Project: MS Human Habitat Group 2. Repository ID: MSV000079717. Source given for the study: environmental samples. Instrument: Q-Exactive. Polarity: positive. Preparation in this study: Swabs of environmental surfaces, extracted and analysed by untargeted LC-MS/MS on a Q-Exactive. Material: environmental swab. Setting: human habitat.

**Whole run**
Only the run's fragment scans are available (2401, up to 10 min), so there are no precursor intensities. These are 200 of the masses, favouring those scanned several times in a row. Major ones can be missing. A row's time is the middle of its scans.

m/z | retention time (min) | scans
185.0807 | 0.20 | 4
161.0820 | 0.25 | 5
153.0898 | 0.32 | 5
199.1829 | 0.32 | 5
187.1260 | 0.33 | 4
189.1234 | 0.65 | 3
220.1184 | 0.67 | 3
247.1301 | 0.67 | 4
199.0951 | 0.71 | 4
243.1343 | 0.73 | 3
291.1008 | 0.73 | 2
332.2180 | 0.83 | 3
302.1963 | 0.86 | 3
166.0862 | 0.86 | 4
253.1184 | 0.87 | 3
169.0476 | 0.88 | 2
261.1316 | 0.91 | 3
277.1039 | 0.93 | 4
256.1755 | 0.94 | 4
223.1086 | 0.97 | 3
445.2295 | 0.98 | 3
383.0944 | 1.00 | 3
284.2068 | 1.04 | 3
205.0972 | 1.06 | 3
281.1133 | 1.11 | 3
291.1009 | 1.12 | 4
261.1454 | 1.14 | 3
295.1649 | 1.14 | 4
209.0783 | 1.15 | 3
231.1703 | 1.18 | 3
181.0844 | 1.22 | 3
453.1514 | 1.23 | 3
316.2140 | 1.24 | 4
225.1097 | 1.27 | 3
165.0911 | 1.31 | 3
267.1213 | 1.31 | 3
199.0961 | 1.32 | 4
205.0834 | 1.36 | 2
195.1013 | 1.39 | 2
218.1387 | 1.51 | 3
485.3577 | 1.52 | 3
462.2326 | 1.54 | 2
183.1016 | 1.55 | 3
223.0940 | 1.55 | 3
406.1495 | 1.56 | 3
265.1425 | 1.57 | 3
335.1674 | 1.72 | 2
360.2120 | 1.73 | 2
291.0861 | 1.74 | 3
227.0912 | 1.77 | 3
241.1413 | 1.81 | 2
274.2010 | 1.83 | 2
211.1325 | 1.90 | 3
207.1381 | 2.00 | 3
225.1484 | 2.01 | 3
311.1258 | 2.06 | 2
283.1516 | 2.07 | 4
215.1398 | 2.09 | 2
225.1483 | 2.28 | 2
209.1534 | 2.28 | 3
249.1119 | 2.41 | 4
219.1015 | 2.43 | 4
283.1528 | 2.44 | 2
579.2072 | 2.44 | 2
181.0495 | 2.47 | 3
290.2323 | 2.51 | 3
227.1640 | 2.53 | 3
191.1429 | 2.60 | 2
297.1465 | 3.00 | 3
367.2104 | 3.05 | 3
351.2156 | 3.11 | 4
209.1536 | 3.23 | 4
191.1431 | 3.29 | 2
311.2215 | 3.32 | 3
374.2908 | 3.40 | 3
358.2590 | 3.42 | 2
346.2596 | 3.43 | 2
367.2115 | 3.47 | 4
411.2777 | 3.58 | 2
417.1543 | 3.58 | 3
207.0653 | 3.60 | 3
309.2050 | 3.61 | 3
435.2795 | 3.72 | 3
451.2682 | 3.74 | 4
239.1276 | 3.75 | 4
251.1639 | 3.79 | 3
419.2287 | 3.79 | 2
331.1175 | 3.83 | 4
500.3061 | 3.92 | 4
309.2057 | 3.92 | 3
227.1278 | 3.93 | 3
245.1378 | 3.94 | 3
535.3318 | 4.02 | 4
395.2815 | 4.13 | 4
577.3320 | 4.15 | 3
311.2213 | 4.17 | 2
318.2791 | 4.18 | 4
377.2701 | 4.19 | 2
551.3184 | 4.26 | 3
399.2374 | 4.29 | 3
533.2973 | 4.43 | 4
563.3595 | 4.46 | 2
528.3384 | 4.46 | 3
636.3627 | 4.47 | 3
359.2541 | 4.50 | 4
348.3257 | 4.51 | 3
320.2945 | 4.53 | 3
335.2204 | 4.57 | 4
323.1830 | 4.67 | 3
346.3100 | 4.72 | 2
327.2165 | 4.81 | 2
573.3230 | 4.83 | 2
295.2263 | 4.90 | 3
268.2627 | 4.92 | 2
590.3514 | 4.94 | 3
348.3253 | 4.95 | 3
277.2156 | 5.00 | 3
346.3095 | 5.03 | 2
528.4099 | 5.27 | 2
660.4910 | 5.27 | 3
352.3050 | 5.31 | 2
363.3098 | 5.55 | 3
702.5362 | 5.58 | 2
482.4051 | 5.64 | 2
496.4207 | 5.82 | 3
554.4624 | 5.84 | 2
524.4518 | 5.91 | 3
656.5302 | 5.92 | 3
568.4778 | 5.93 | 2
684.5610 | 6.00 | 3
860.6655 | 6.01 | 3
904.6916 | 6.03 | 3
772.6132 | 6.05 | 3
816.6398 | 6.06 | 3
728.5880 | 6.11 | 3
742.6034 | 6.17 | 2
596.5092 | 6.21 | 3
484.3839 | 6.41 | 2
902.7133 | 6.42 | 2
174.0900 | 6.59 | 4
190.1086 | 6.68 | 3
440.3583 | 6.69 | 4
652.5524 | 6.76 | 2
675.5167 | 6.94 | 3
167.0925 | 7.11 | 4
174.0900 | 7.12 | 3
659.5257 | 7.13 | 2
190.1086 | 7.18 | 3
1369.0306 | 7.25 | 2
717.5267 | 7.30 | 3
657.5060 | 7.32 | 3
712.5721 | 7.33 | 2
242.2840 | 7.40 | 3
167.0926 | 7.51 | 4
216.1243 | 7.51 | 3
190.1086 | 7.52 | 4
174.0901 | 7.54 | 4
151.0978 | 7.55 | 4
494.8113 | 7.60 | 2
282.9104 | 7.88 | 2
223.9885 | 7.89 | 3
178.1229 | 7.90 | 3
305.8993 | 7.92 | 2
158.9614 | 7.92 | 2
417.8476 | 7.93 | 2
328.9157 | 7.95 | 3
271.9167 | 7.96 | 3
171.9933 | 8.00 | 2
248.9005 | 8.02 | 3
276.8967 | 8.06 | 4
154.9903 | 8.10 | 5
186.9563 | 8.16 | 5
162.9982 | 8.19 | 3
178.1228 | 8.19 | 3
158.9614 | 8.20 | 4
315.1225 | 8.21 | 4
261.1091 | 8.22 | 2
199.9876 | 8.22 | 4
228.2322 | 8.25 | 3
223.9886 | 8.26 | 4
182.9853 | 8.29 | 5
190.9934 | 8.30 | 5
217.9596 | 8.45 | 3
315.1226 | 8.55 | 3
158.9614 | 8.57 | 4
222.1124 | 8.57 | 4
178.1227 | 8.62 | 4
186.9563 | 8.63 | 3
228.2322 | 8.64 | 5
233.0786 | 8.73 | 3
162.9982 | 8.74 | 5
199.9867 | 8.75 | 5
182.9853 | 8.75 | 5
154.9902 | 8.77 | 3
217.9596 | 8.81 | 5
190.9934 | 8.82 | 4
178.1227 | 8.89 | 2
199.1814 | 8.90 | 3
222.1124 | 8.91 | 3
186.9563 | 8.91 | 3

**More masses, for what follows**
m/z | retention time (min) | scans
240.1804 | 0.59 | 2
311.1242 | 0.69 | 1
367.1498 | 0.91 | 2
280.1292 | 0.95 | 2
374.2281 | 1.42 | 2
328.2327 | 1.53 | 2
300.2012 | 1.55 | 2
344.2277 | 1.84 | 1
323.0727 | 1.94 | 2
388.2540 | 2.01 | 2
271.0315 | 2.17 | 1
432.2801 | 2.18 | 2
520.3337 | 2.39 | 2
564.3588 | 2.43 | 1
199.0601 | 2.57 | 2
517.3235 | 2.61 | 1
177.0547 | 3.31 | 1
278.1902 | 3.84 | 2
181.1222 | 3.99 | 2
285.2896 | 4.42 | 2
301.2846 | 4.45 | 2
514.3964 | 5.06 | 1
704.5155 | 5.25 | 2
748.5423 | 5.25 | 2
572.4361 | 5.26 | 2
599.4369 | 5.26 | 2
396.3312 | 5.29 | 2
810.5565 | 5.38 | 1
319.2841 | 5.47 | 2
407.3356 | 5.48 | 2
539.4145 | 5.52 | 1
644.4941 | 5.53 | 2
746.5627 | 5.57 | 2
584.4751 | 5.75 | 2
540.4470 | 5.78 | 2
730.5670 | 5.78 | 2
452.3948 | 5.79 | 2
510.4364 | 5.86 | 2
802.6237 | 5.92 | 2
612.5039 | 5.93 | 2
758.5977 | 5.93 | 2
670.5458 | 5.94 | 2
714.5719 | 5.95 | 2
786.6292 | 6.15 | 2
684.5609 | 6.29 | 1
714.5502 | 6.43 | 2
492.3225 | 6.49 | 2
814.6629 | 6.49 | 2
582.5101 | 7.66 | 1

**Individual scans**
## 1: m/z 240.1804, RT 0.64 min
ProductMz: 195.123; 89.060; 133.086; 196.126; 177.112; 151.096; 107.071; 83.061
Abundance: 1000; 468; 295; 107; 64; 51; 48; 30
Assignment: Likely 3,6,9,12-Tetraoxatetradecan-1-ol, CCOCCOCCOCCOCCO (C10H22O5, [M+NH4]+). Confidence 0.73. Likely class: Organooxygen compounds.
Candidates for C10H22O5 [M+NH4]+, with the chance of each:
  0.73 3,6,9,12-Tetraoxatetradecan-1-ol, CCOCCOCCOCCOCCO
  0.27 other
Annotated peaks:
  195.123 C8H19O5+ loss of C2H7N
  177.112 C8H17O4+
  151.096 C6H15O4+ (piece *OCCOCCOCCO)
  107.071 C4H11O3+ (piece *OCCOCCO)
  89.060 C4H9O2+

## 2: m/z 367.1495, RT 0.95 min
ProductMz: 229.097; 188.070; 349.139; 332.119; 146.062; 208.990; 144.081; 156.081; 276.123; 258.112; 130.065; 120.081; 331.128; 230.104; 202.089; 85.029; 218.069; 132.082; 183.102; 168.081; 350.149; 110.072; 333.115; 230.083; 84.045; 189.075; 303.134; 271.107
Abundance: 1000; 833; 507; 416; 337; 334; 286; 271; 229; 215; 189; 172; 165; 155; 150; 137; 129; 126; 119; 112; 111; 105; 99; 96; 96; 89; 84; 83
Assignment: Likely 1-beta-D-Glucopyranosyl-L-tryptophan, NC(Cc1cn(C2OC(CO)C(O)C(O)C2O)c2ccccc12)C(=O)O or a close isomer (C17H22N2O7, [M+H]+). Confidence 0.83.
Annotated peaks:
  350.149 C17H22N2O6+•
  349.139 C17H21N2O6+ loss of H2O
  331.128 C17H19N2O5+ loss of 2 H2O
  303.134 C16H19N2O4+ loss of CH2O2 + H2O
  276.123 C15H18NO4+ loss of C2H5NO3
  258.112 C15H16NO3+ loss of C2H7NO4
  229.097 C13H13N2O2+ loss of C4H10O5
  218.069 C11H10N2O3+•
  188.070 C11H10NO2+ loss of C6H13NO5
  183.102 C10H15O3+ loss of C7H8N2O4
  168.081 C12H10N+ loss of C5H13NO7
  156.081 C11H10N+
  144.081 C10H10N+
  130.065 C9H8N+
  120.081 C8H10N+
  85.029 C4H5O2+
  84.045 C4H6NO+

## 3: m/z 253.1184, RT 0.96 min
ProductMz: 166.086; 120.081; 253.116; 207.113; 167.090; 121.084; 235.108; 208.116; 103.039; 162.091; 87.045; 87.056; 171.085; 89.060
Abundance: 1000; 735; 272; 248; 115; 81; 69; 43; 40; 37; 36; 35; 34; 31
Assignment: [M+H]+ of C12H16N2O4. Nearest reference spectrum Ser-phe, NC(CO)C(=O)NC(Cc1ccccc1)C(=O)O; the fit is partial, so an isomer is as likely. (Organic acids and derivatives / Carboxylic acids and derivatives).
Annotated peaks:
  253.116 C12H17N2O4+ precursor
  235.108 C12H15N2O3+ loss of H2O
  207.113 C11H15N2O2+ loss of CH2O2
  166.086 C9H12NO2+ loss of C3H5NO2
  162.091 C10H12NO+ loss of C2H5NO3
  120.081 C8H10N+ loss of C4H7NO4
  87.056 C3H7N2O+ loss of C9H10O3

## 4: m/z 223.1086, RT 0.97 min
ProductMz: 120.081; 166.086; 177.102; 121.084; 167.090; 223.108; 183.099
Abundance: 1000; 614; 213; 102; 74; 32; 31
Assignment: Putatively Glycyl-L-phenylalanine (C11H14N2O3, [M+H]+): OC(=O)C(Cc1ccccc1)NC(=O)CN. Compound class: Organic acids and derivatives / Carboxylic acids and derivatives.
Annotated peaks:
  223.108 C11H15N2O3+ precursor
  177.102 C10H13N2O+ loss of CH2O2
  166.086 C9H12NO2+ (piece *NC(Cc1ccccc1)C(=O)O)
  120.081 C8H10N+ phenylalanine immonium

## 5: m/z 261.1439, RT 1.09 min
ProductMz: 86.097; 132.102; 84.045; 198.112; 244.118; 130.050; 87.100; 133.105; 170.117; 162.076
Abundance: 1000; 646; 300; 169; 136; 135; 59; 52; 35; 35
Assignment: C11H20N2O5, seen as [M+H]+. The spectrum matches gamma-Glutamylleucine, CC(C)CC(N=C(O)CCC(N)C(=O)O)C(=O)O (MSI level 2). Regioisomers cannot be ruled out by MS2. Compound class: Carboxylic acids and derivatives.
Annotated peaks:
  244.118 C11H18NO5+ loss of NH3
  198.112 C10H16NO3+ loss of CH5NO2
  170.117 C9H16NO2+ loss of C2H5NO3
  132.102 C6H14NO2+ loss of C5H7NO3
  130.050 C5H8NO3+ loss of C6H13NO2
  86.097 C5H12N+ loss of C6H9NO5
  84.045 C4H6NO+ loss of C7H15NO4

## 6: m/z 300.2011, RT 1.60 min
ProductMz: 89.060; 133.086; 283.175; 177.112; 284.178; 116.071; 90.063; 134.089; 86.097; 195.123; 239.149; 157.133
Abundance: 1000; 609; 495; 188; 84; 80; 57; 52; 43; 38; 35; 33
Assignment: [M+NH4]+ of C12H26O7: Hexaethylene glycol, OCCOCCOCCOCCOCCOCCO. Confidence 0.93.
Candidates for C12H26O7 [M+NH4]+, with the chance of each:
  0.93 Hexaethylene glycol, OCCOCCOCCOCCOCCOCCO
  0.07 other
Annotated peaks:
  283.175 C12H27O7+ loss of NH3
  133.086 C6H13O3+ (piece *CCOCCOCCO)
  89.060 C4H9O2+ (piece *CCOCCO)

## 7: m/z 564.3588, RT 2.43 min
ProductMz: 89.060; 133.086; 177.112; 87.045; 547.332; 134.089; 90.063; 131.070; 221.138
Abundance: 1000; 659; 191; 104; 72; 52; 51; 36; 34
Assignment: [M+NH4]+ of dodecaethylene glycol (C24H50O13); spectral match. OCCOCCOCCOCCOCCOCCOCCOCCOCCOCCOCCOCCO.
Annotated peaks:
  547.332 C24H51O13+ loss of NH3
  221.138 C10H21O5+ (piece *CCOCCOCCOCCOCCO)
  177.112 C8H17O4+ (piece *CCOCCOCCOCCO)
  133.086 C6H13O3+ (piece *CCOCCOCCO)
  131.070 C6H11O3+
  89.060 C4H9O2+ (piece *CCOCCO)
  87.045 C4H7O2+

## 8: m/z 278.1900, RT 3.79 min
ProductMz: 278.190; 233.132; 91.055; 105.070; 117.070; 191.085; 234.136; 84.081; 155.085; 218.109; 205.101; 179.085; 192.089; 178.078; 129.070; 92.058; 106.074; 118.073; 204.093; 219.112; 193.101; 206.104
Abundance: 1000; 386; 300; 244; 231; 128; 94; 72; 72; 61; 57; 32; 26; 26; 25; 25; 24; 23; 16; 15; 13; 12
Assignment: C20H23N, seen as [M+H]+. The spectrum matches Amitriptyline, C(CC=C1c2ccccc2CCc2ccccc21)N(C)C (MSI level 2). No standard was run, so an isomer is possible.
Annotated peaks:
  278.190 C20H24N+ precursor
  233.132 C18H17+ loss of C2H7N
  218.109 C17H14+•
  205.101 C16H13+ (piece *C=C1c2ccccc2CCc2ccccc21)
  193.101 C15H13+ loss of C5H11N
  191.085 C15H11+ loss of C5H13N
  179.085 C14H11+ loss of C6H13N
  155.085 C12H11+ loss of C8H13N
  129.070 C10H9+ loss of C10H15N
  117.070 C9H9+ loss of C11H15N
  105.070 C8H9+ loss of C12H15N
  91.055 C7H7+ benzyl/tropylium
  84.081 C5H10N+ loss of C15H14

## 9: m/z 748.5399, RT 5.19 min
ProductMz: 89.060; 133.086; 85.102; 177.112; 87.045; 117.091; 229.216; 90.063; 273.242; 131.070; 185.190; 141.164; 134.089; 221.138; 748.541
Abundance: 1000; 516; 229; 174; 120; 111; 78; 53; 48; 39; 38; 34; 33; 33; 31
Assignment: [M+NH4]+ of C36H74O14; a weak lead is CCCCCCCCCCOCCOCCOCCOCCOCCOCCOCCOCCOCCOCCOCCOCCOCCO or something close to it. Confidence 0.58. Likely class: Organooxygen compounds.
Annotated peaks:
  748.541 C36H78NO14+ precursor
  273.242 C16H33O3+
  229.216 C14H29O2+
  177.112 C8H17O4+
  133.086 C6H13O3+
  117.091 C6H13O2+
  89.060 C4H9O2+
  87.045 C4H7O2+
  85.102 C6H13+

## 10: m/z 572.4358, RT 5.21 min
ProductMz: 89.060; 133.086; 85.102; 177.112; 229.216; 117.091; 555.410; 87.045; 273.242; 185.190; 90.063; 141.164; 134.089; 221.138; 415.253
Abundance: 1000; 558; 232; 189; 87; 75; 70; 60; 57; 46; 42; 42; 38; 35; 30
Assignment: [M+NH4]+ of C28H58O10; a weak lead is CCCCCCCCCCOCCOCCOCCOCCOCCOCCOCCOCCOCCO or something close to it. Confidence 0.52. Likely class: Organooxygen compounds.
Candidates for C28H58O10 [M+NH4]+, with the chance of each:
  0.46 CCCCCCCCCCOCCOCCOCCOCCOCCOCCOCCOCCOCCO
  0.04 CC(C)CCCCCCCOCCOCCOCCOCCOCCOCCOCCOCCOCCO
  0.50 other
Annotated peaks:
  555.410 C28H59O10+ loss of NH3
  273.242 C16H33O3+
  229.216 C14H29O2+
  185.190 C12H25O+
  177.112 C8H17O4+
  141.164 C10H21+
  133.086 C6H13O3+
  117.091 C6H13O2+
  89.060 C4H9O2+
  87.045 C4H7O2+
  85.102 C6H13+

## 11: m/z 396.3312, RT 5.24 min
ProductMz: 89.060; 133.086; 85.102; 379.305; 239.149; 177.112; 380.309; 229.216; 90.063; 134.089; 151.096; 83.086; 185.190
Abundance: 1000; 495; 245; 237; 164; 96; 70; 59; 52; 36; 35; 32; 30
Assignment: [M+NH4]+ of C20H42O6; a weak lead is 2-[2-[2-[2-(2-decoxyethoxy)ethoxy]ethoxy]ethoxy]ethanol, CCCCCCCCCCOCCOCCOCCOCCOCCO or something close to it. Confidence 0.53. Likely class: Organooxygen compounds.
Candidates for C20H42O6 [M+NH4]+, with the chance of each:
  0.40 2-[2-[2-[2-(2-decoxyethoxy)ethoxy]ethoxy]ethoxy]ethanol, CCCCCCCCCCOCCOCCOCCOCCOCCO
  0.06 CCCCC(C)CCCCOCCOCCOCCOCCOCCO
  0.05 CCCCCCC(C)CCOCCOCCOCCOCCOCCO
  0.04 CC(C)CCCCCCCOCCOCCOCCOCCOCCO
  0.04 CCCCCC(C)CCCOCCOCCOCCOCCOCCO
  0.41 other
Annotated peaks:
  379.305 C20H43O6+ loss of NH3
  239.149 C10H23O6+ loss of C10H23N
  177.112 C8H17O4+
  133.086 C6H13O3+
  89.060 C4H9O2+
  85.102 C6H13+

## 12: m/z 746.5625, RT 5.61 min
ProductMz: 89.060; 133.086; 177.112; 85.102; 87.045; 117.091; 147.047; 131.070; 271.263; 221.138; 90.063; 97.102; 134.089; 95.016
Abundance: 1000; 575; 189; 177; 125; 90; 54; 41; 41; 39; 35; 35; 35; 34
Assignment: [M+NH4]+ of C37H76O13; a weak lead is CCCCCCCCCCCCCOCCOCCOCCOCCOCCOCCOCCOCCOCCOCCOCCOCCO or something close to it. Confidence 0.51.
Candidates for C37H76O13 [M+NH4]+, with the chance of each:
  0.37 CCCCCCCCCCCCCOCCOCCOCCOCCOCCOCCOCCOCCOCCOCCOCCOCCO
  0.04 CC(C)CCCCCCCCCCOCCOCCOCCOCCOCCOCCOCCOCCOCCOCCOCCOCCO
  0.59 other
Annotated peaks:
  271.263 C17H35O2+
  177.112 C8H17O4+
  133.086 C6H13O3+
  131.070 C6H11O3+
  117.091 C6H13O2+
  89.060 C4H9O2+
  87.045 C4H7O2+
  85.102 C6H13+

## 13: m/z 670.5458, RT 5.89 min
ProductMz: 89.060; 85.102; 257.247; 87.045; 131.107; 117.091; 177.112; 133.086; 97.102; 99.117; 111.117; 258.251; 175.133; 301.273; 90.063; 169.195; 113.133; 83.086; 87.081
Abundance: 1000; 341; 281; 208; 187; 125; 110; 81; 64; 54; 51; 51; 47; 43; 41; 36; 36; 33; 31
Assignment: [M+NH4]+ of C35H72O10; a weak lead is CCCCCCCCCCCCCCOCC(C)OCC(C)OCC(C)OCCOCCOCCOCCOCCOCCO or something close to it. Confidence 0.52. Likely class: Organooxygen compounds.
Annotated peaks:
  301.273 C18H37O3+
  257.247 C16H33O2+
  175.133 C9H19O3+
  131.107 C7H15O2+
  117.091 C6H13O2+
  111.117 C8H15+
  99.117 C7H15+
  97.102 C7H13+
  87.045 C4H7O2+
  85.102 C6H13+

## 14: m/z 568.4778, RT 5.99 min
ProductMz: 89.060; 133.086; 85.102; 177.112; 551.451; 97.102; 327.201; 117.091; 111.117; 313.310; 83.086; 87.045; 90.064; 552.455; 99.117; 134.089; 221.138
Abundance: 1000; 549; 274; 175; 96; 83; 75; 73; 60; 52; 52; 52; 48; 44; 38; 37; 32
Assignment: [M+NH4]+ of C30H62O8; a weak lead is CCCCCCCCCCCCCCCCOCCOCCOCCOCCOCCOCCOCCO or something close to it. Confidence 0.53. Likely class: Organooxygen compounds.
Annotated peaks:
  551.451 C30H63O8+ loss of NH3
  327.201 C14H31O8+
  117.091 C6H13O2+
  111.117 C8H15+
  97.102 C7H13+
  87.045 C4H7O2+
  85.102 C6H13+
  83.086 C6H11+

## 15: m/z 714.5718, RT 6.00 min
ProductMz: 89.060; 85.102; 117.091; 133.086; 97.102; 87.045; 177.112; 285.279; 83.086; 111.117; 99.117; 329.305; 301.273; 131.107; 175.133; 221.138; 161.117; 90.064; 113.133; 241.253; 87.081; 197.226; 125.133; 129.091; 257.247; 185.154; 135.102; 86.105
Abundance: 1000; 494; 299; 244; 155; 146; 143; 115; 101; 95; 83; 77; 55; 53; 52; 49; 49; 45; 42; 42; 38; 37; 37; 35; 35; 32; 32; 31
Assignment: [M+NH4]+ of C37H76O11; a weak lead is CCCCCCCCCCCCCCCCCOCCOCCOCCOCCOCCOCCOCCOCCOCCOCCO or something close to it. Confidence 0.52.
Annotated peaks:
  329.305 C20H41O3+
  301.273 C18H37O3+
  285.279 C18H37O2+
  241.253 C16H33O+
  175.133 C9H19O3+
  161.117 C8H17O3+
  131.107 C7H15O2+
  117.091 C6H13O2+
  113.133 C8H17+
  111.117 C8H15+
  99.117 C7H15+
  97.102 C7H13+
  87.045 C4H7O2+
  85.102 C6H13+
  83.086 C6H11+

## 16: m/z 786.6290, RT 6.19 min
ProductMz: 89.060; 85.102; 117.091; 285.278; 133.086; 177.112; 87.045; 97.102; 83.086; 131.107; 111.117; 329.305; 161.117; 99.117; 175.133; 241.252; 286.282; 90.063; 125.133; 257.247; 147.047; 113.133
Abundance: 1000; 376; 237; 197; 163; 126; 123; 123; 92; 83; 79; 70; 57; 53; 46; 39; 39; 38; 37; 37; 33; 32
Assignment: [M+NH4]+ of C41H84O12; a weak lead is CCCCCCCCCCCCCCOCC(C)OCC(C)OCC(C)OCC(C)OCC(C)OCCOCCOCCOCCOCCOCCO or something close to it. Confidence 0.52. Likely class: Organooxygen compounds.
Candidates for C41H84O12 [M+NH4]+, with the chance of each:
  0.12 CCCCCCCCCCCCCCOCC(C)OCC(C)OCC(C)OCC(C)OCC(C)OCCOCCOCCOCCOCCOCCO
  0.88 other
Annotated peaks:
  329.305 C20H41O3+
  285.278 C18H37O2+
  175.133 C9H19O3+
  161.117 C8H17O3+
  131.107 C7H15O2+
  117.091 C6H13O2+
  111.117 C8H15+
  99.117 C7H15+
  97.102 C7H13+
  87.045 C4H7O2+
  85.102 C6H13+
  83.086 C6H11+

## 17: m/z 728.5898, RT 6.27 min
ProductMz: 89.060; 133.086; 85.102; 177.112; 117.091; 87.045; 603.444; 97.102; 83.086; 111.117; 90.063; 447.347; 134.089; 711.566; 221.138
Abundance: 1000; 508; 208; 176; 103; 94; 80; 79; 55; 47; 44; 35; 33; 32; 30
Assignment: [M+NH4]+ of C38H78O11; a weak lead is CCCCCCCCCCCCCCCCCCOCCOCCOCCOCCOCCOCCOCCOCCOCCOCCO or something close to it. Confidence 0.53. Likely class: Organooxygen compounds.
Annotated peaks:
  117.091 C6H13O2+
  111.117 C8H15+
  97.102 C7H13+
  87.045 C4H7O2+
  85.102 C6H13+
  83.086 C6H11+

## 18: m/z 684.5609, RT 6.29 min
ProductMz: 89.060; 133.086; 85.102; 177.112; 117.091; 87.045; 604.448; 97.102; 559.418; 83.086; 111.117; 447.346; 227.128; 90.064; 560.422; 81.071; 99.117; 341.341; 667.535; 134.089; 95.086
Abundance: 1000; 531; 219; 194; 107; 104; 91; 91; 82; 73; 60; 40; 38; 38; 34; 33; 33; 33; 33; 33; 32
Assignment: Likely CCCCCCCCCCCCCCCCCCOCCOCCOCCOCCOCCOCCOCCOCCOCCO or a close isomer (C36H74O10, [M+NH4]+). Confidence 0.71. Likely class: Organooxygen compounds.
Annotated peaks:
  117.091 C6H13O2+
  111.117 C8H15+
  97.102 C7H13+
  87.045 C4H7O2+
  85.102 C6H13+
  83.086 C6H11+

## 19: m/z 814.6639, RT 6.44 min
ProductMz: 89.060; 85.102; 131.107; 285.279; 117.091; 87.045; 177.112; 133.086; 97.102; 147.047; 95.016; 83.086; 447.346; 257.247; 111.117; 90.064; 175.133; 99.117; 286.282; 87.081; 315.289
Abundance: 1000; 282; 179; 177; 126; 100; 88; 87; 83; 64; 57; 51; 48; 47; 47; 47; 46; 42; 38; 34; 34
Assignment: [M+NH4]+ of C43H88O12; a weak lead is CCCCCCCCCCCCCCCCCCOCCOCCOCCCCCOCCOCCOCCOCCOCCOCCOCCOCCO or something close to it. Confidence 0.51.
Annotated peaks:
  447.346 C28H47O4+
  285.279 C18H37O2+
  257.247 C16H33O2+
  175.133 C9H19O3+
  131.107 C7H15O2+
  117.091 C6H13O2+
  111.117 C8H15+
  99.117 C7H15+
  97.102 C7H13+
  87.045 C4H7O2+
  85.102 C6H13+
  83.086 C6H11+

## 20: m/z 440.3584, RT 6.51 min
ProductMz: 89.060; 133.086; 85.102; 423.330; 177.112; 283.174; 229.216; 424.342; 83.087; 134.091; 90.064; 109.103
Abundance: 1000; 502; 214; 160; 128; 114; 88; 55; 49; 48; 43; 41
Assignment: [M+NH4]+ of C22H46O7; a weak lead is CCCCCCCCCCOCCOCCOCCOCCOCCOCCO or something close to it. Confidence 0.51. Likely class: Organooxygen compounds.
Candidates for C22H46O7 [M+NH4]+, with the chance of each:
  0.33 CCCCCCCCCCOCCOCCOCCOCCOCCOCCO
  0.06 CC(C)CCCCCCCOCCOCCOCCOCCOCCOCCO
  0.61 other
Annotated peaks:
  423.330 C22H47O7+ loss of NH3
  283.174 C12H27O7+ loss of C10H23N
  229.216 C14H29O2+
  177.112 C8H17O4+
  133.086 C6H13O3+
  89.060 C4H9O2+
  85.102 C6H13+

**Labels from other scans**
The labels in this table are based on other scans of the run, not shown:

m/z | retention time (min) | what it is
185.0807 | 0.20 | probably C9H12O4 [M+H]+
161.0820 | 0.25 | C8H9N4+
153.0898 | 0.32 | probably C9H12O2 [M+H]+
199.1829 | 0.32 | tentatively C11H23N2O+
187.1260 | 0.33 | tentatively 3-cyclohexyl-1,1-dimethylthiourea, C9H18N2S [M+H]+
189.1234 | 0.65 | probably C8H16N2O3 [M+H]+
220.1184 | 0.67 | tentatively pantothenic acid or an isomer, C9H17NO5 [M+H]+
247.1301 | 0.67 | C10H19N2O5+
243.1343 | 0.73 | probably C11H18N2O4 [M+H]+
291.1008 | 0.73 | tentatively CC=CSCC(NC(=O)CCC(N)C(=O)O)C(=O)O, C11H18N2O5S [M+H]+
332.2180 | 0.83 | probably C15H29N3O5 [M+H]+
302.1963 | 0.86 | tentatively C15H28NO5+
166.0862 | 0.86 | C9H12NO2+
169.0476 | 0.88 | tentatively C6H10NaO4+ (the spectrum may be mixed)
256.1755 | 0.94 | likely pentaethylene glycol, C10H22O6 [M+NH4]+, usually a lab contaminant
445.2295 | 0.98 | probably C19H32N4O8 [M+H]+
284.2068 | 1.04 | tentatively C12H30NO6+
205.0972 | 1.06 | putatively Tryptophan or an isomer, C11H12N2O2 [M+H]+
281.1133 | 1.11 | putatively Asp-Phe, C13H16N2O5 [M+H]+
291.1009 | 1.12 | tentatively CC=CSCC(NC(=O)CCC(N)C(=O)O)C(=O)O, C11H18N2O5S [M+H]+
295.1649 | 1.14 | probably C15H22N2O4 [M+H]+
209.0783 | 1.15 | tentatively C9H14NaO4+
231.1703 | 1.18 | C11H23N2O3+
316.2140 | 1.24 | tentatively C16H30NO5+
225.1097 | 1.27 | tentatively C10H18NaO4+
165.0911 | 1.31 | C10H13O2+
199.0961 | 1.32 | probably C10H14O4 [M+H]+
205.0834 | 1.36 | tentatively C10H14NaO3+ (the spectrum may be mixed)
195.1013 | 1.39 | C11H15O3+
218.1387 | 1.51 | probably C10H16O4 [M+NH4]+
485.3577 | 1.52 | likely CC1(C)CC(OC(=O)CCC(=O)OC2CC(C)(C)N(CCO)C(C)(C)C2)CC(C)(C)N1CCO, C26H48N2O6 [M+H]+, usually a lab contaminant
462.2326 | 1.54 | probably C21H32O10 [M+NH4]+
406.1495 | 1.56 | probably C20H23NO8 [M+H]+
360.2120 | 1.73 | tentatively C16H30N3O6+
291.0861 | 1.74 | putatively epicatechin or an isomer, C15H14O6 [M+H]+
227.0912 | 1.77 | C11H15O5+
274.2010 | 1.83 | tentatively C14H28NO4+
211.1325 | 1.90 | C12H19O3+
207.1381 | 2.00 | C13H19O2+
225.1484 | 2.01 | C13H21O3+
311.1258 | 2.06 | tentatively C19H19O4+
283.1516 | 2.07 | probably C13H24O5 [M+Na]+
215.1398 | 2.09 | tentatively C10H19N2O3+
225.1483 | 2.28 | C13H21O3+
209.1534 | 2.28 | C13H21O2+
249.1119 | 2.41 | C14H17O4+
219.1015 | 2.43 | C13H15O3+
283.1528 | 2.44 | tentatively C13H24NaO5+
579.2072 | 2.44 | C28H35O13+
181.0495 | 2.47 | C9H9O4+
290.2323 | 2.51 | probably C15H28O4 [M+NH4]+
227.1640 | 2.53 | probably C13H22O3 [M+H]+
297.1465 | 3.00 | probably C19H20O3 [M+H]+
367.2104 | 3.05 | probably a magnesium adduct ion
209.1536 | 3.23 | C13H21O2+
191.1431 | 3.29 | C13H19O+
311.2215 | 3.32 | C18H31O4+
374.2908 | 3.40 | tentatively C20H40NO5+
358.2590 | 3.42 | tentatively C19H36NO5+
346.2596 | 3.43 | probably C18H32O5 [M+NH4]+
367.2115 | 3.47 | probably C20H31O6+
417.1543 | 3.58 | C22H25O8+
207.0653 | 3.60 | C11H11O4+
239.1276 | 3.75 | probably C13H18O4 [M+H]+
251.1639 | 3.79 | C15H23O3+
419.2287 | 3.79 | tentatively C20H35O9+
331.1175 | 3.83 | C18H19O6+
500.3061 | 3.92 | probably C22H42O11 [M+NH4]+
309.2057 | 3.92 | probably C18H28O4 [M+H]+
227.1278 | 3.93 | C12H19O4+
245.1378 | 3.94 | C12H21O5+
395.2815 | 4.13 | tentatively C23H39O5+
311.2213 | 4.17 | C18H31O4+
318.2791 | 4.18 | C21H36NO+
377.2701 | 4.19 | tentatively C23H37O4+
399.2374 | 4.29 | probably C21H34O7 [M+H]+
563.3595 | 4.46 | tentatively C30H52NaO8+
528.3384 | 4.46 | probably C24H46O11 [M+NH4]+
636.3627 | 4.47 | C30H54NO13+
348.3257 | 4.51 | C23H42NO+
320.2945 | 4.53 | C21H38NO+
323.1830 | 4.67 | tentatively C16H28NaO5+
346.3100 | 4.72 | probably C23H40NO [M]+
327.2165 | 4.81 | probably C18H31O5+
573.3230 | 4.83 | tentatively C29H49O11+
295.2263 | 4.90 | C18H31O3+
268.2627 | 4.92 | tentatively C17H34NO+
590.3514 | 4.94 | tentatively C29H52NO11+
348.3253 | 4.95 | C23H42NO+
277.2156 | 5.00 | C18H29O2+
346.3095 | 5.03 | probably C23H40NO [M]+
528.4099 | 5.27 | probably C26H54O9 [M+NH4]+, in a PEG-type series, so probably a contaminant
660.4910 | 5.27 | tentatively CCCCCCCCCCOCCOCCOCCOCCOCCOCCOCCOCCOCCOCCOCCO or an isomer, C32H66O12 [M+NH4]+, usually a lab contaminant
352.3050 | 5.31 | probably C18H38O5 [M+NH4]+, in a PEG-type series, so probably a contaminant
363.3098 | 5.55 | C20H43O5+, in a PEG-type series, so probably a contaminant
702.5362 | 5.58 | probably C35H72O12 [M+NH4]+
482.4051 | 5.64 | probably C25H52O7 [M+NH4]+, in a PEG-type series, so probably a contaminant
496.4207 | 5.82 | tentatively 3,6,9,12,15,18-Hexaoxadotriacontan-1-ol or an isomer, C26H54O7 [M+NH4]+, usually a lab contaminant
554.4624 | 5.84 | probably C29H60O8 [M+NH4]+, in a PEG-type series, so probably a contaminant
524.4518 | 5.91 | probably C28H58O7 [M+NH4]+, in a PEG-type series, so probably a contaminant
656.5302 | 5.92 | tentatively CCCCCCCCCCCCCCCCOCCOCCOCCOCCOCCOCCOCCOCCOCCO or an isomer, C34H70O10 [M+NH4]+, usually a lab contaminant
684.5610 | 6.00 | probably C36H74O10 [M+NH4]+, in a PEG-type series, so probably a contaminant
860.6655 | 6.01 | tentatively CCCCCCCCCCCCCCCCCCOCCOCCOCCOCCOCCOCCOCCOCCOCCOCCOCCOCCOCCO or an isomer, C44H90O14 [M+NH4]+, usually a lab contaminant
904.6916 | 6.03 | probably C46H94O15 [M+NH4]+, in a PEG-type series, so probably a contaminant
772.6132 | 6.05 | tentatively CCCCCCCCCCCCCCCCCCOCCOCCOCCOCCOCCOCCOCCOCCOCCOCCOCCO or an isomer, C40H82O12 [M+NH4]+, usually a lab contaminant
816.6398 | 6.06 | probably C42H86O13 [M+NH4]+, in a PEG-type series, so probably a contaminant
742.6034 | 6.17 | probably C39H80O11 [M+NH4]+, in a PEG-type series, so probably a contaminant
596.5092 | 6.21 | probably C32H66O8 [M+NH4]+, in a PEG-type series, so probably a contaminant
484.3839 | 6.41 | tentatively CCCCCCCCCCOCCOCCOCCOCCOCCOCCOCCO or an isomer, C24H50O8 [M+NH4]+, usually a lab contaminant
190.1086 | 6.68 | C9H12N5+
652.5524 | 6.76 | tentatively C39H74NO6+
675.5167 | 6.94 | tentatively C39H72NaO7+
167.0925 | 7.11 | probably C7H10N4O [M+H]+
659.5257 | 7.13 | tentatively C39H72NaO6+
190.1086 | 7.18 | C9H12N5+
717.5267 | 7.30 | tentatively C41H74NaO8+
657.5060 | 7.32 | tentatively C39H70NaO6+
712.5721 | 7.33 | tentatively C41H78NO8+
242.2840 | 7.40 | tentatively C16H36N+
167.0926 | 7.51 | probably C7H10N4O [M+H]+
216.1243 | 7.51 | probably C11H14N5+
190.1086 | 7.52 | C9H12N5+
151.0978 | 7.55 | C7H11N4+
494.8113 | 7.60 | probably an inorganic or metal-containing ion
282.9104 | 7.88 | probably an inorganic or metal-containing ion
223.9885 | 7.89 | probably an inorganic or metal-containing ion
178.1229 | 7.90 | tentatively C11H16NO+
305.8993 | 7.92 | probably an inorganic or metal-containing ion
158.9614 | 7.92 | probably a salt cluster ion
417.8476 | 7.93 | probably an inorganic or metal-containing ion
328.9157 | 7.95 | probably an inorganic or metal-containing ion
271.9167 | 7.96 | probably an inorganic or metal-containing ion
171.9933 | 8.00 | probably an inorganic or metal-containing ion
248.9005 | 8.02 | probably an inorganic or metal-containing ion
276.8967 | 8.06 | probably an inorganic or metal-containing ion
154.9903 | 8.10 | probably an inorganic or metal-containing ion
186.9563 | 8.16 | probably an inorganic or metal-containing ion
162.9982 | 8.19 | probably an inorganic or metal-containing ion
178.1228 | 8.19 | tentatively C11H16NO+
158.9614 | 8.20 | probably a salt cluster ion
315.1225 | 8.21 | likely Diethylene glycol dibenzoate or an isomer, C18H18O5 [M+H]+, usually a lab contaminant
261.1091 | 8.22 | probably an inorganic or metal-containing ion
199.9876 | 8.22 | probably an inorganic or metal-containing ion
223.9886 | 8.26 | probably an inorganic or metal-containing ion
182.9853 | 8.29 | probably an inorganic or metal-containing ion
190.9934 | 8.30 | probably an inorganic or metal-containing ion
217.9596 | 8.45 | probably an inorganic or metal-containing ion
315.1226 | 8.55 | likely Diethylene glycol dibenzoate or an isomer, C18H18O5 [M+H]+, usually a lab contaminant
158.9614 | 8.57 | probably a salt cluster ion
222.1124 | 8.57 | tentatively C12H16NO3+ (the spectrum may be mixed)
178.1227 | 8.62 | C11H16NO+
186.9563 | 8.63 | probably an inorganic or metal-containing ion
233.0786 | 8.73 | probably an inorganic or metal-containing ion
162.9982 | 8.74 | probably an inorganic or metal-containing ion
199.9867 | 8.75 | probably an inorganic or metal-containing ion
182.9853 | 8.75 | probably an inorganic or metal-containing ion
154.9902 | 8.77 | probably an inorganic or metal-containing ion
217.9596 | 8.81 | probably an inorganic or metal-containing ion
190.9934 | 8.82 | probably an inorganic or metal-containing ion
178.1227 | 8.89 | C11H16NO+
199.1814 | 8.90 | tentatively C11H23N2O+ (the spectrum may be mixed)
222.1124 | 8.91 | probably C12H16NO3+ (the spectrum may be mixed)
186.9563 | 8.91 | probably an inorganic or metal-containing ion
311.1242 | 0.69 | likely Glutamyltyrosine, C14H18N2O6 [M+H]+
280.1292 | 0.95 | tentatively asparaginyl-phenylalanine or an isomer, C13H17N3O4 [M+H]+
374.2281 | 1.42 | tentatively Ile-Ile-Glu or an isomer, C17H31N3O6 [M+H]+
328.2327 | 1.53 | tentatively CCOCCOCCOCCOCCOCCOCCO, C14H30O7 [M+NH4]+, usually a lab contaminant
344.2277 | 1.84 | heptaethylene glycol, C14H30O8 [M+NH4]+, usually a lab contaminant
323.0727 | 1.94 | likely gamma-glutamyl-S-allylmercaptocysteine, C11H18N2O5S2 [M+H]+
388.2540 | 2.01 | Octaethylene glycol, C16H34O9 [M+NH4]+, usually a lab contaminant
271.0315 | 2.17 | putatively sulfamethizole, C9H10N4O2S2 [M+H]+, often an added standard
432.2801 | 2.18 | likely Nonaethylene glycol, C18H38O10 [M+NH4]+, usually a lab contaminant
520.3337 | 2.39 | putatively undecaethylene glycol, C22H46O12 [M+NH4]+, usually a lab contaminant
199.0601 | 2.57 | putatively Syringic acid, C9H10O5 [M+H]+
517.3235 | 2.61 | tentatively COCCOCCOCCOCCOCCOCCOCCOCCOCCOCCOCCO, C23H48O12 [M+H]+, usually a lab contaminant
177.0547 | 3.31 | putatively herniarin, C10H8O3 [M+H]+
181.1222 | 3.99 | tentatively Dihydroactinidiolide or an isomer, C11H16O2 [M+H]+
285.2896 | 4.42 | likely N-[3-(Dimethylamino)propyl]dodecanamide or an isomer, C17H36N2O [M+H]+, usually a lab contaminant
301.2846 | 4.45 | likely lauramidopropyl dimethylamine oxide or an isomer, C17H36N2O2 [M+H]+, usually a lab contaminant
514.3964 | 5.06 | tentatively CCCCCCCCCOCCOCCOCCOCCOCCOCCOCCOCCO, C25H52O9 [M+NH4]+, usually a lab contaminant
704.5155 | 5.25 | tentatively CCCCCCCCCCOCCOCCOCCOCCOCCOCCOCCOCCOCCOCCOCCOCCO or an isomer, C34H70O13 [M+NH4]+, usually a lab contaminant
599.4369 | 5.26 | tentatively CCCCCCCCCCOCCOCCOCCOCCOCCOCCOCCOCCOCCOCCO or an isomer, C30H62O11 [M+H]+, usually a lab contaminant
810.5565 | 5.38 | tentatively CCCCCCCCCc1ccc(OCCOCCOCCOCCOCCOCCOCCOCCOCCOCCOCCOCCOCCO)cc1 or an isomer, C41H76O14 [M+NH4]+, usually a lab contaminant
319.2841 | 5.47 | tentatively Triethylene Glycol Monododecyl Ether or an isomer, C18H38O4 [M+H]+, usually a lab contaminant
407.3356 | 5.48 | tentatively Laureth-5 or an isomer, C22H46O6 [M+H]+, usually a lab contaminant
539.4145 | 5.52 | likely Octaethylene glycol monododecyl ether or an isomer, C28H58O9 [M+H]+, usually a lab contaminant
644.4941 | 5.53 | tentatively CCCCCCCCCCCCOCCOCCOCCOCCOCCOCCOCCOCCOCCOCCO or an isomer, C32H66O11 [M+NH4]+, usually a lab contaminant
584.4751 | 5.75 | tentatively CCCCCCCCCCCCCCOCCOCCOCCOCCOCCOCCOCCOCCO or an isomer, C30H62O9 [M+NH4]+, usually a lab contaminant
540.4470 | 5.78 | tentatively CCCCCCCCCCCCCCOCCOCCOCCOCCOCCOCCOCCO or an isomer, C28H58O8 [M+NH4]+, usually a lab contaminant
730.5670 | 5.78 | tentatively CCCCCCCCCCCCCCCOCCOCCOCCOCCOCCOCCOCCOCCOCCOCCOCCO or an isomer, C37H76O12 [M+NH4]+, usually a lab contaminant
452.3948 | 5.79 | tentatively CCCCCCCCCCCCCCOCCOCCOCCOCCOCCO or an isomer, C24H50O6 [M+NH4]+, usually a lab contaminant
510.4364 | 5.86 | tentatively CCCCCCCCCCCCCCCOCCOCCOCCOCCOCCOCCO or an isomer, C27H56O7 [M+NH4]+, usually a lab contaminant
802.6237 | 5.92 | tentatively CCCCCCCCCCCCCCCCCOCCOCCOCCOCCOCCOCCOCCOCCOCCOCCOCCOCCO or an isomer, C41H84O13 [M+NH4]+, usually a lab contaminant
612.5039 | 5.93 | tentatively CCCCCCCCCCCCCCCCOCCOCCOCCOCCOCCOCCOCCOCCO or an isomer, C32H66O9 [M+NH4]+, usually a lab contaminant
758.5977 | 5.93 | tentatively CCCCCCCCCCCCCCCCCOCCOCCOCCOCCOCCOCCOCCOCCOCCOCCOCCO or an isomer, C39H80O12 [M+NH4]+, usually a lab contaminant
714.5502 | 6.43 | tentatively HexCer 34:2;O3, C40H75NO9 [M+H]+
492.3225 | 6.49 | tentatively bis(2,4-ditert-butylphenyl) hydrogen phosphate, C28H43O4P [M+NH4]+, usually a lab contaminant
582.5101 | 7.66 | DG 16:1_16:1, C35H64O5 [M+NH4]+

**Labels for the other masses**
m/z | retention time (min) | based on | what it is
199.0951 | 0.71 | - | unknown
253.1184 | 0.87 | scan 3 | tentatively Ser-phe or an isomer, C12H16N2O4 [M+H]+
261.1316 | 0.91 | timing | probably [M+Na]+ of the molecule that gives 256.1755 (likely pentaethylene glycol), usually a lab contaminant
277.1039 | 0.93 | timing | probably [M+K]+ of the molecule that gives 256.1755 (likely pentaethylene glycol), usually a lab contaminant
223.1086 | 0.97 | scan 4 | putatively Glycyl-L-phenylalanine, C11H14N2O3 [M+H]+
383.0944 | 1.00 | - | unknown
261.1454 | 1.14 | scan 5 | putatively gamma-Glutamylleucine or an isomer, C11H20N2O5 [M+H]+
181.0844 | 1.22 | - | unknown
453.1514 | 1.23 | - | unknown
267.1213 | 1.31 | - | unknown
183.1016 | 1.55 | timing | probably [M+H-H2O]+ of the molecule that gives 218.1387 (C10H16O4)
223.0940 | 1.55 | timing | probably [M+Na]+ of the molecule that gives 218.1387 (C10H16O4)
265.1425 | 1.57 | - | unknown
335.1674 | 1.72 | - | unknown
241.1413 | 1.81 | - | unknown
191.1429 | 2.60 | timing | probably [M+H-2H2O]+ of the molecule that gives 227.1640 (C13H22O3)
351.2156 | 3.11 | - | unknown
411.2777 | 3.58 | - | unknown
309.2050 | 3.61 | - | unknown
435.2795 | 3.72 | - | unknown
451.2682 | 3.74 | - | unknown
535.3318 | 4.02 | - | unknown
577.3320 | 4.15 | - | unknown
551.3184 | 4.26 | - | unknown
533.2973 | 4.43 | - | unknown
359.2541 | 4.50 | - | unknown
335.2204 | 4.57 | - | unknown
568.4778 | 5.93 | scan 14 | tentatively CCCCCCCCCCCCCCCCOCCOCCOCCOCCOCCOCCOCCO or an isomer, C30H62O8 [M+NH4]+, usually a lab contaminant
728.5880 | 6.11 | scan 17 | tentatively CCCCCCCCCCCCCCCCCCOCCOCCOCCOCCOCCOCCOCCOCCOCCOCCO or an isomer, C38H78O11 [M+NH4]+, usually a lab contaminant
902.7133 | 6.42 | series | likely an ethoxylated polymer, in a series with steps of C2H4O
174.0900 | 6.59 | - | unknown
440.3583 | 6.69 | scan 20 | tentatively CCCCCCCCCCOCCOCCOCCOCCOCCOCCO or an isomer, C22H46O7 [M+NH4]+, usually a lab contaminant
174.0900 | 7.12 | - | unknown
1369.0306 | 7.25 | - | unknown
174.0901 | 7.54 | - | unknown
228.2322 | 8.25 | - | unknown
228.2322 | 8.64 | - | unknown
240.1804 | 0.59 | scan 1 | likely 3,6,9,12-Tetraoxatetradecan-1-ol, C10H22O5 [M+NH4]+, usually a lab contaminant
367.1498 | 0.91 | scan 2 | likely 1-beta-D-Glucopyranosyl-L-tryptophan or an isomer, C17H22N2O7 [M+H]+
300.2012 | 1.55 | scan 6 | Hexaethylene glycol, C12H26O7 [M+NH4]+, usually a lab contaminant
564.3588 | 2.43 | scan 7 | putatively dodecaethylene glycol, C24H50O13 [M+NH4]+, usually a lab contaminant
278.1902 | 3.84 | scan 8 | putatively Amitriptyline, C20H23N [M+H]+
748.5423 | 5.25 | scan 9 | tentatively CCCCCCCCCCOCCOCCOCCOCCOCCOCCOCCOCCOCCOCCOCCOCCOCCO or an isomer, C36H74O14 [M+NH4]+, usually a lab contaminant
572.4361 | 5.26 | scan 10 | tentatively CCCCCCCCCCOCCOCCOCCOCCOCCOCCOCCOCCOCCO or an isomer, C28H58O10 [M+NH4]+, usually a lab contaminant
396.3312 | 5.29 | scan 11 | tentatively 2-[2-[2-[2-(2-decoxyethoxy)ethoxy]ethoxy]ethoxy]ethanol or an isomer, C20H42O6 [M+NH4]+, usually a lab contaminant
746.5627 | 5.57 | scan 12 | tentatively CCCCCCCCCCCCCOCCOCCOCCOCCOCCOCCOCCOCCOCCOCCOCCOCCO or an isomer, C37H76O13 [M+NH4]+, usually a lab contaminant
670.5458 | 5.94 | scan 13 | tentatively CCCCCCCCCCCCCCOCC(C)OCC(C)OCC(C)OCCOCCOCCOCCOCCOCCO or an isomer, C35H72O10 [M+NH4]+, usually a lab contaminant
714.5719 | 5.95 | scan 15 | tentatively CCCCCCCCCCCCCCCCCOCCOCCOCCOCCOCCOCCOCCOCCOCCOCCO or an isomer, C37H76O11 [M+NH4]+, usually a lab contaminant
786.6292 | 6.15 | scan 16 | tentatively CCCCCCCCCCCCCCOCC(C)OCC(C)OCC(C)OCC(C)OCC(C)OCCOCCOCCOCCOCCOCCO or an isomer, C41H84O12 [M+NH4]+, usually a lab contaminant
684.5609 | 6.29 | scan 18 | likely CCCCCCCCCCCCCCCCCCOCCOCCOCCOCCOCCOCCOCCOCCOCCO or an isomer, C36H74O10 [M+NH4]+, usually a lab contaminant
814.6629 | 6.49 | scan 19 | tentatively CCCCCCCCCCCCCCCCCCOCCOCCOCCCCCOCCOCCOCCOCCOCCOCCOCCOCCO or an isomer, C43H88O12 [M+NH4]+, usually a lab contaminant

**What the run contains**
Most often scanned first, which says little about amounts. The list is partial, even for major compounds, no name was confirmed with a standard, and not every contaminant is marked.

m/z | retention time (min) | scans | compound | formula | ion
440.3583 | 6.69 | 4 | tentatively CCCCCCCCCCOCCOCCOCCOCCOCCOCCO or an isomer, usually a lab contaminant | C22H46O7 | [M+NH4]+
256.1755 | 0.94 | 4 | likely pentaethylene glycol, usually a lab contaminant | C10H22O6 | [M+NH4]+
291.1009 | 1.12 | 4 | tentatively CC=CSCC(NC(=O)CCC(N)C(=O)O)C(=O)O | C11H18N2O5S | [M+H]+
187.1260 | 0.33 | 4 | tentatively 3-cyclohexyl-1,1-dimethylthiourea | C9H18N2S | [M+H]+
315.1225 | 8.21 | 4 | likely Diethylene glycol dibenzoate or an isomer, usually a lab contaminant | C18H18O5 | [M+H]+
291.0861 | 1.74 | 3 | putatively epicatechin or an isomer | C15H14O6 | [M+H]+
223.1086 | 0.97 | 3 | putatively Glycyl-L-phenylalanine | C11H14N2O3 | [M+H]+
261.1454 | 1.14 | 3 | putatively gamma-Glutamylleucine or an isomer | C11H20N2O5 | [M+H]+
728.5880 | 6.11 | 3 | tentatively CCCCCCCCCCCCCCCCCCOCCOCCOCCOCCOCCOCCOCCOCCOCCOCCO or an isomer, usually a lab contaminant | C38H78O11 | [M+NH4]+
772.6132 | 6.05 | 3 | tentatively CCCCCCCCCCCCCCCCCCOCCOCCOCCOCCOCCOCCOCCOCCOCCOCCOCCO or an isomer, usually a lab contaminant | C40H82O12 | [M+NH4]+
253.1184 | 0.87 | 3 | tentatively Ser-phe or an isomer | C12H16N2O4 | [M+H]+
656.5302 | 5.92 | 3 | tentatively CCCCCCCCCCCCCCCCOCCOCCOCCOCCOCCOCCOCCOCCOCCO or an isomer, usually a lab contaminant | C34H70O10 | [M+NH4]+
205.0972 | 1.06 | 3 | putatively Tryptophan or an isomer | C11H12N2O2 | [M+H]+
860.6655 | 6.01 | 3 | tentatively CCCCCCCCCCCCCCCCCCOCCOCCOCCOCCOCCOCCOCCOCCOCCOCCOCCOCCOCCO or an isomer, usually a lab contaminant | C44H90O14 | [M+NH4]+
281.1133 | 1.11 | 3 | putatively Asp-Phe | C13H16N2O5 | [M+H]+
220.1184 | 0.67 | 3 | tentatively pantothenic acid or an isomer | C9H17NO5 | [M+H]+
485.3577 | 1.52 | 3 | likely CC1(C)CC(OC(=O)CCC(=O)OC2CC(C)(C)N(CCO)C(C)(C)C2)CC(C)(C)N1CCO, usually a lab contaminant | C26H48N2O6 | [M+H]+
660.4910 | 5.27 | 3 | tentatively CCCCCCCCCCOCCOCCOCCOCCOCCOCCOCCOCCOCCOCCOCCO or an isomer, usually a lab contaminant | C32H66O12 | [M+NH4]+
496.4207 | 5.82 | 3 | tentatively 3,6,9,12,15,18-Hexaoxadotriacontan-1-ol or an isomer, usually a lab contaminant | C26H54O7 | [M+NH4]+
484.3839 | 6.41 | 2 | tentatively CCCCCCCCCCOCCOCCOCCOCCOCCOCCOCCO or an isomer, usually a lab contaminant | C24H50O8 | [M+NH4]+
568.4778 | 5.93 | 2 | tentatively CCCCCCCCCCCCCCCCOCCOCCOCCOCCOCCOCCOCCO or an isomer, usually a lab contaminant | C30H62O8 | [M+NH4]+
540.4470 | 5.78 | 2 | tentatively CCCCCCCCCCCCCCOCCOCCOCCOCCOCCOCCOCCO or an isomer, usually a lab contaminant | C28H58O8 | [M+NH4]+
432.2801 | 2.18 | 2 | likely Nonaethylene glycol, usually a lab contaminant | C18H38O10 | [M+NH4]+
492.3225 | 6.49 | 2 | tentatively bis(2,4-ditert-butylphenyl) hydrogen phosphate, usually a lab contaminant | C28H43O4P | [M+NH4]+
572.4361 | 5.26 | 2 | tentatively CCCCCCCCCCOCCOCCOCCOCCOCCOCCOCCOCCOCCO or an isomer, usually a lab contaminant | C28H58O10 | [M+NH4]+
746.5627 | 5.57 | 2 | tentatively CCCCCCCCCCCCCOCCOCCOCCOCCOCCOCCOCCOCCOCCOCCOCCOCCO or an isomer, usually a lab contaminant | C37H76O13 | [M+NH4]+
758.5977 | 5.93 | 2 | tentatively CCCCCCCCCCCCCCCCCOCCOCCOCCOCCOCCOCCOCCOCCOCCOCCOCCO or an isomer, usually a lab contaminant | C39H80O12 | [M+NH4]+
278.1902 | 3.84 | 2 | putatively Amitriptyline | C20H23N | [M+H]+
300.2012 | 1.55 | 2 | Hexaethylene glycol, usually a lab contaminant | C12H26O7 | [M+NH4]+
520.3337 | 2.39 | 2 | putatively undecaethylene glycol, usually a lab contaminant | C22H46O12 | [M+NH4]+
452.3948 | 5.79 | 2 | tentatively CCCCCCCCCCCCCCOCCOCCOCCOCCOCCO or an isomer, usually a lab contaminant | C24H50O6 | [M+NH4]+
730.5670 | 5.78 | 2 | tentatively CCCCCCCCCCCCCCCOCCOCCOCCOCCOCCOCCOCCOCCOCCOCCOCCO or an isomer, usually a lab contaminant | C37H76O12 | [M+NH4]+
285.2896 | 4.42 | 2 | likely N-[3-(Dimethylamino)propyl]dodecanamide or an isomer, usually a lab contaminant | C17H36N2O | [M+H]+
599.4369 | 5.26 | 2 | tentatively CCCCCCCCCCOCCOCCOCCOCCOCCOCCOCCOCCOCCOCCO or an isomer, usually a lab contaminant | C30H62O11 | [M+H]+
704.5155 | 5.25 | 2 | tentatively CCCCCCCCCCOCCOCCOCCOCCOCCOCCOCCOCCOCCOCCOCCOCCO or an isomer, usually a lab contaminant | C34H70O13 | [M+NH4]+
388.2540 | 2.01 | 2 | Octaethylene glycol, usually a lab contaminant | C16H34O9 | [M+NH4]+
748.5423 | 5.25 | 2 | tentatively CCCCCCCCCCOCCOCCOCCOCCOCCOCCOCCOCCOCCOCCOCCOCCOCCO or an isomer, usually a lab contaminant | C36H74O14 | [M+NH4]+
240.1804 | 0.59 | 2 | likely 3,6,9,12-Tetraoxatetradecan-1-ol, usually a lab contaminant | C10H22O5 | [M+NH4]+
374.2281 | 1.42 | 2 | tentatively Ile-Ile-Glu or an isomer | C17H31N3O6 | [M+H]+
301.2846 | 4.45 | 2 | likely lauramidopropyl dimethylamine oxide or an isomer, usually a lab contaminant | C17H36N2O2 | [M+H]+
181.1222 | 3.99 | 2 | tentatively Dihydroactinidiolide or an isomer | C11H16O2 | [M+H]+
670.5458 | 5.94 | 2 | tentatively CCCCCCCCCCCCCCOCC(C)OCC(C)OCC(C)OCCOCCOCCOCCOCCOCCO or an isomer, usually a lab contaminant | C35H72O10 | [M+NH4]+
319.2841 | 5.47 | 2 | tentatively Triethylene Glycol Monododecyl Ether or an isomer, usually a lab contaminant | C18H38O4 | [M+H]+
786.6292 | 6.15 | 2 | tentatively CCCCCCCCCCCCCCOCC(C)OCC(C)OCC(C)OCC(C)OCC(C)OCCOCCOCCOCCOCCOCCO or an isomer, usually a lab contaminant | C41H84O12 | [M+NH4]+
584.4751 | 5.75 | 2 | tentatively CCCCCCCCCCCCCCOCCOCCOCCOCCOCCOCCOCCOCCO or an isomer, usually a lab contaminant | C30H62O9 | [M+NH4]+
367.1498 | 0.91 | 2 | likely 1-beta-D-Glucopyranosyl-L-tryptophan or an isomer | C17H22N2O7 | [M+H]+
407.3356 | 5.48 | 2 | tentatively Laureth-5 or an isomer, usually a lab contaminant | C22H46O6 | [M+H]+
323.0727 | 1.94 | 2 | likely gamma-glutamyl-S-allylmercaptocysteine | C11H18N2O5S2 | [M+H]+
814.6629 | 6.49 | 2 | tentatively CCCCCCCCCCCCCCCCCCOCCOCCOCCCCCOCCOCCOCCOCCOCCOCCOCCOCCO or an isomer, usually a lab contaminant | C43H88O12 | [M+NH4]+
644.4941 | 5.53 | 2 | tentatively CCCCCCCCCCCCOCCOCCOCCOCCOCCOCCOCCOCCOCCOCCO or an isomer, usually a lab contaminant | C32H66O11 | [M+NH4]+
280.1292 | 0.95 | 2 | tentatively asparaginyl-phenylalanine or an isomer | C13H17N3O4 | [M+H]+
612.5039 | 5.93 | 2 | tentatively CCCCCCCCCCCCCCCCOCCOCCOCCOCCOCCOCCOCCOCCO or an isomer, usually a lab contaminant | C32H66O9 | [M+NH4]+
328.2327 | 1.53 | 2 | tentatively CCOCCOCCOCCOCCOCCOCCO, usually a lab contaminant | C14H30O7 | [M+NH4]+
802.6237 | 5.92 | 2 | tentatively CCCCCCCCCCCCCCCCCOCCOCCOCCOCCOCCOCCOCCOCCOCCOCCOCCOCCO or an isomer, usually a lab contaminant | C41H84O13 | [M+NH4]+
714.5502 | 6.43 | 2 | tentatively HexCer 34:2;O3 | C40H75NO9 | [M+H]+
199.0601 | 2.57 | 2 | putatively Syringic acid | C9H10O5 | [M+H]+
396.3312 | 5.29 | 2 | tentatively 2-[2-[2-[2-(2-decoxyethoxy)ethoxy]ethoxy]ethoxy]ethanol or an isomer, usually a lab contaminant | C20H42O6 | [M+NH4]+
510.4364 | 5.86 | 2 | tentatively CCCCCCCCCCCCCCCOCCOCCOCCOCCOCCOCCO or an isomer, usually a lab contaminant | C27H56O7 | [M+NH4]+
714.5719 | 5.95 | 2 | tentatively CCCCCCCCCCCCCCCCCOCCOCCOCCOCCOCCOCCOCCOCCOCCOCCO or an isomer, usually a lab contaminant | C37H76O11 | [M+NH4]+
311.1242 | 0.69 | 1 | likely Glutamyltyrosine | C14H18N2O6 | [M+H]+
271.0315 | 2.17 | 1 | putatively sulfamethizole, often an added standard | C9H10N4O2S2 | [M+H]+
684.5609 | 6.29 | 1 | likely CCCCCCCCCCCCCCCCCCOCCOCCOCCOCCOCCOCCOCCOCCOCCO or an isomer, usually a lab contaminant | C36H74O10 | [M+NH4]+
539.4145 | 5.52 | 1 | likely Octaethylene glycol monododecyl ether or an isomer, usually a lab contaminant | C28H58O9 | [M+H]+
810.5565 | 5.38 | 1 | tentatively CCCCCCCCCc1ccc(OCCOCCOCCOCCOCCOCCOCCOCCOCCOCCOCCOCCOCCO)cc1 or an isomer, usually a lab contaminant | C41H76O14 | [M+NH4]+
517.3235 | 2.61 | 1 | tentatively COCCOCCOCCOCCOCCOCCOCCOCCOCCOCCOCCO, usually a lab contaminant | C23H48O12 | [M+H]+
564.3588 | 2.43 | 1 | putatively dodecaethylene glycol, usually a lab contaminant | C24H50O13 | [M+NH4]+
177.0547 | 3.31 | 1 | putatively herniarin | C10H8O3 | [M+H]+
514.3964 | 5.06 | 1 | tentatively CCCCCCCCCOCCOCCOCCOCCOCCOCCOCCOCCO, usually a lab contaminant | C25H52O9 | [M+NH4]+
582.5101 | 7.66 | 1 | DG 16:1_16:1 | C35H64O5 | [M+NH4]+
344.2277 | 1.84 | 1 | heptaethylene glycol, usually a lab contaminant | C14H30O8 | [M+NH4]+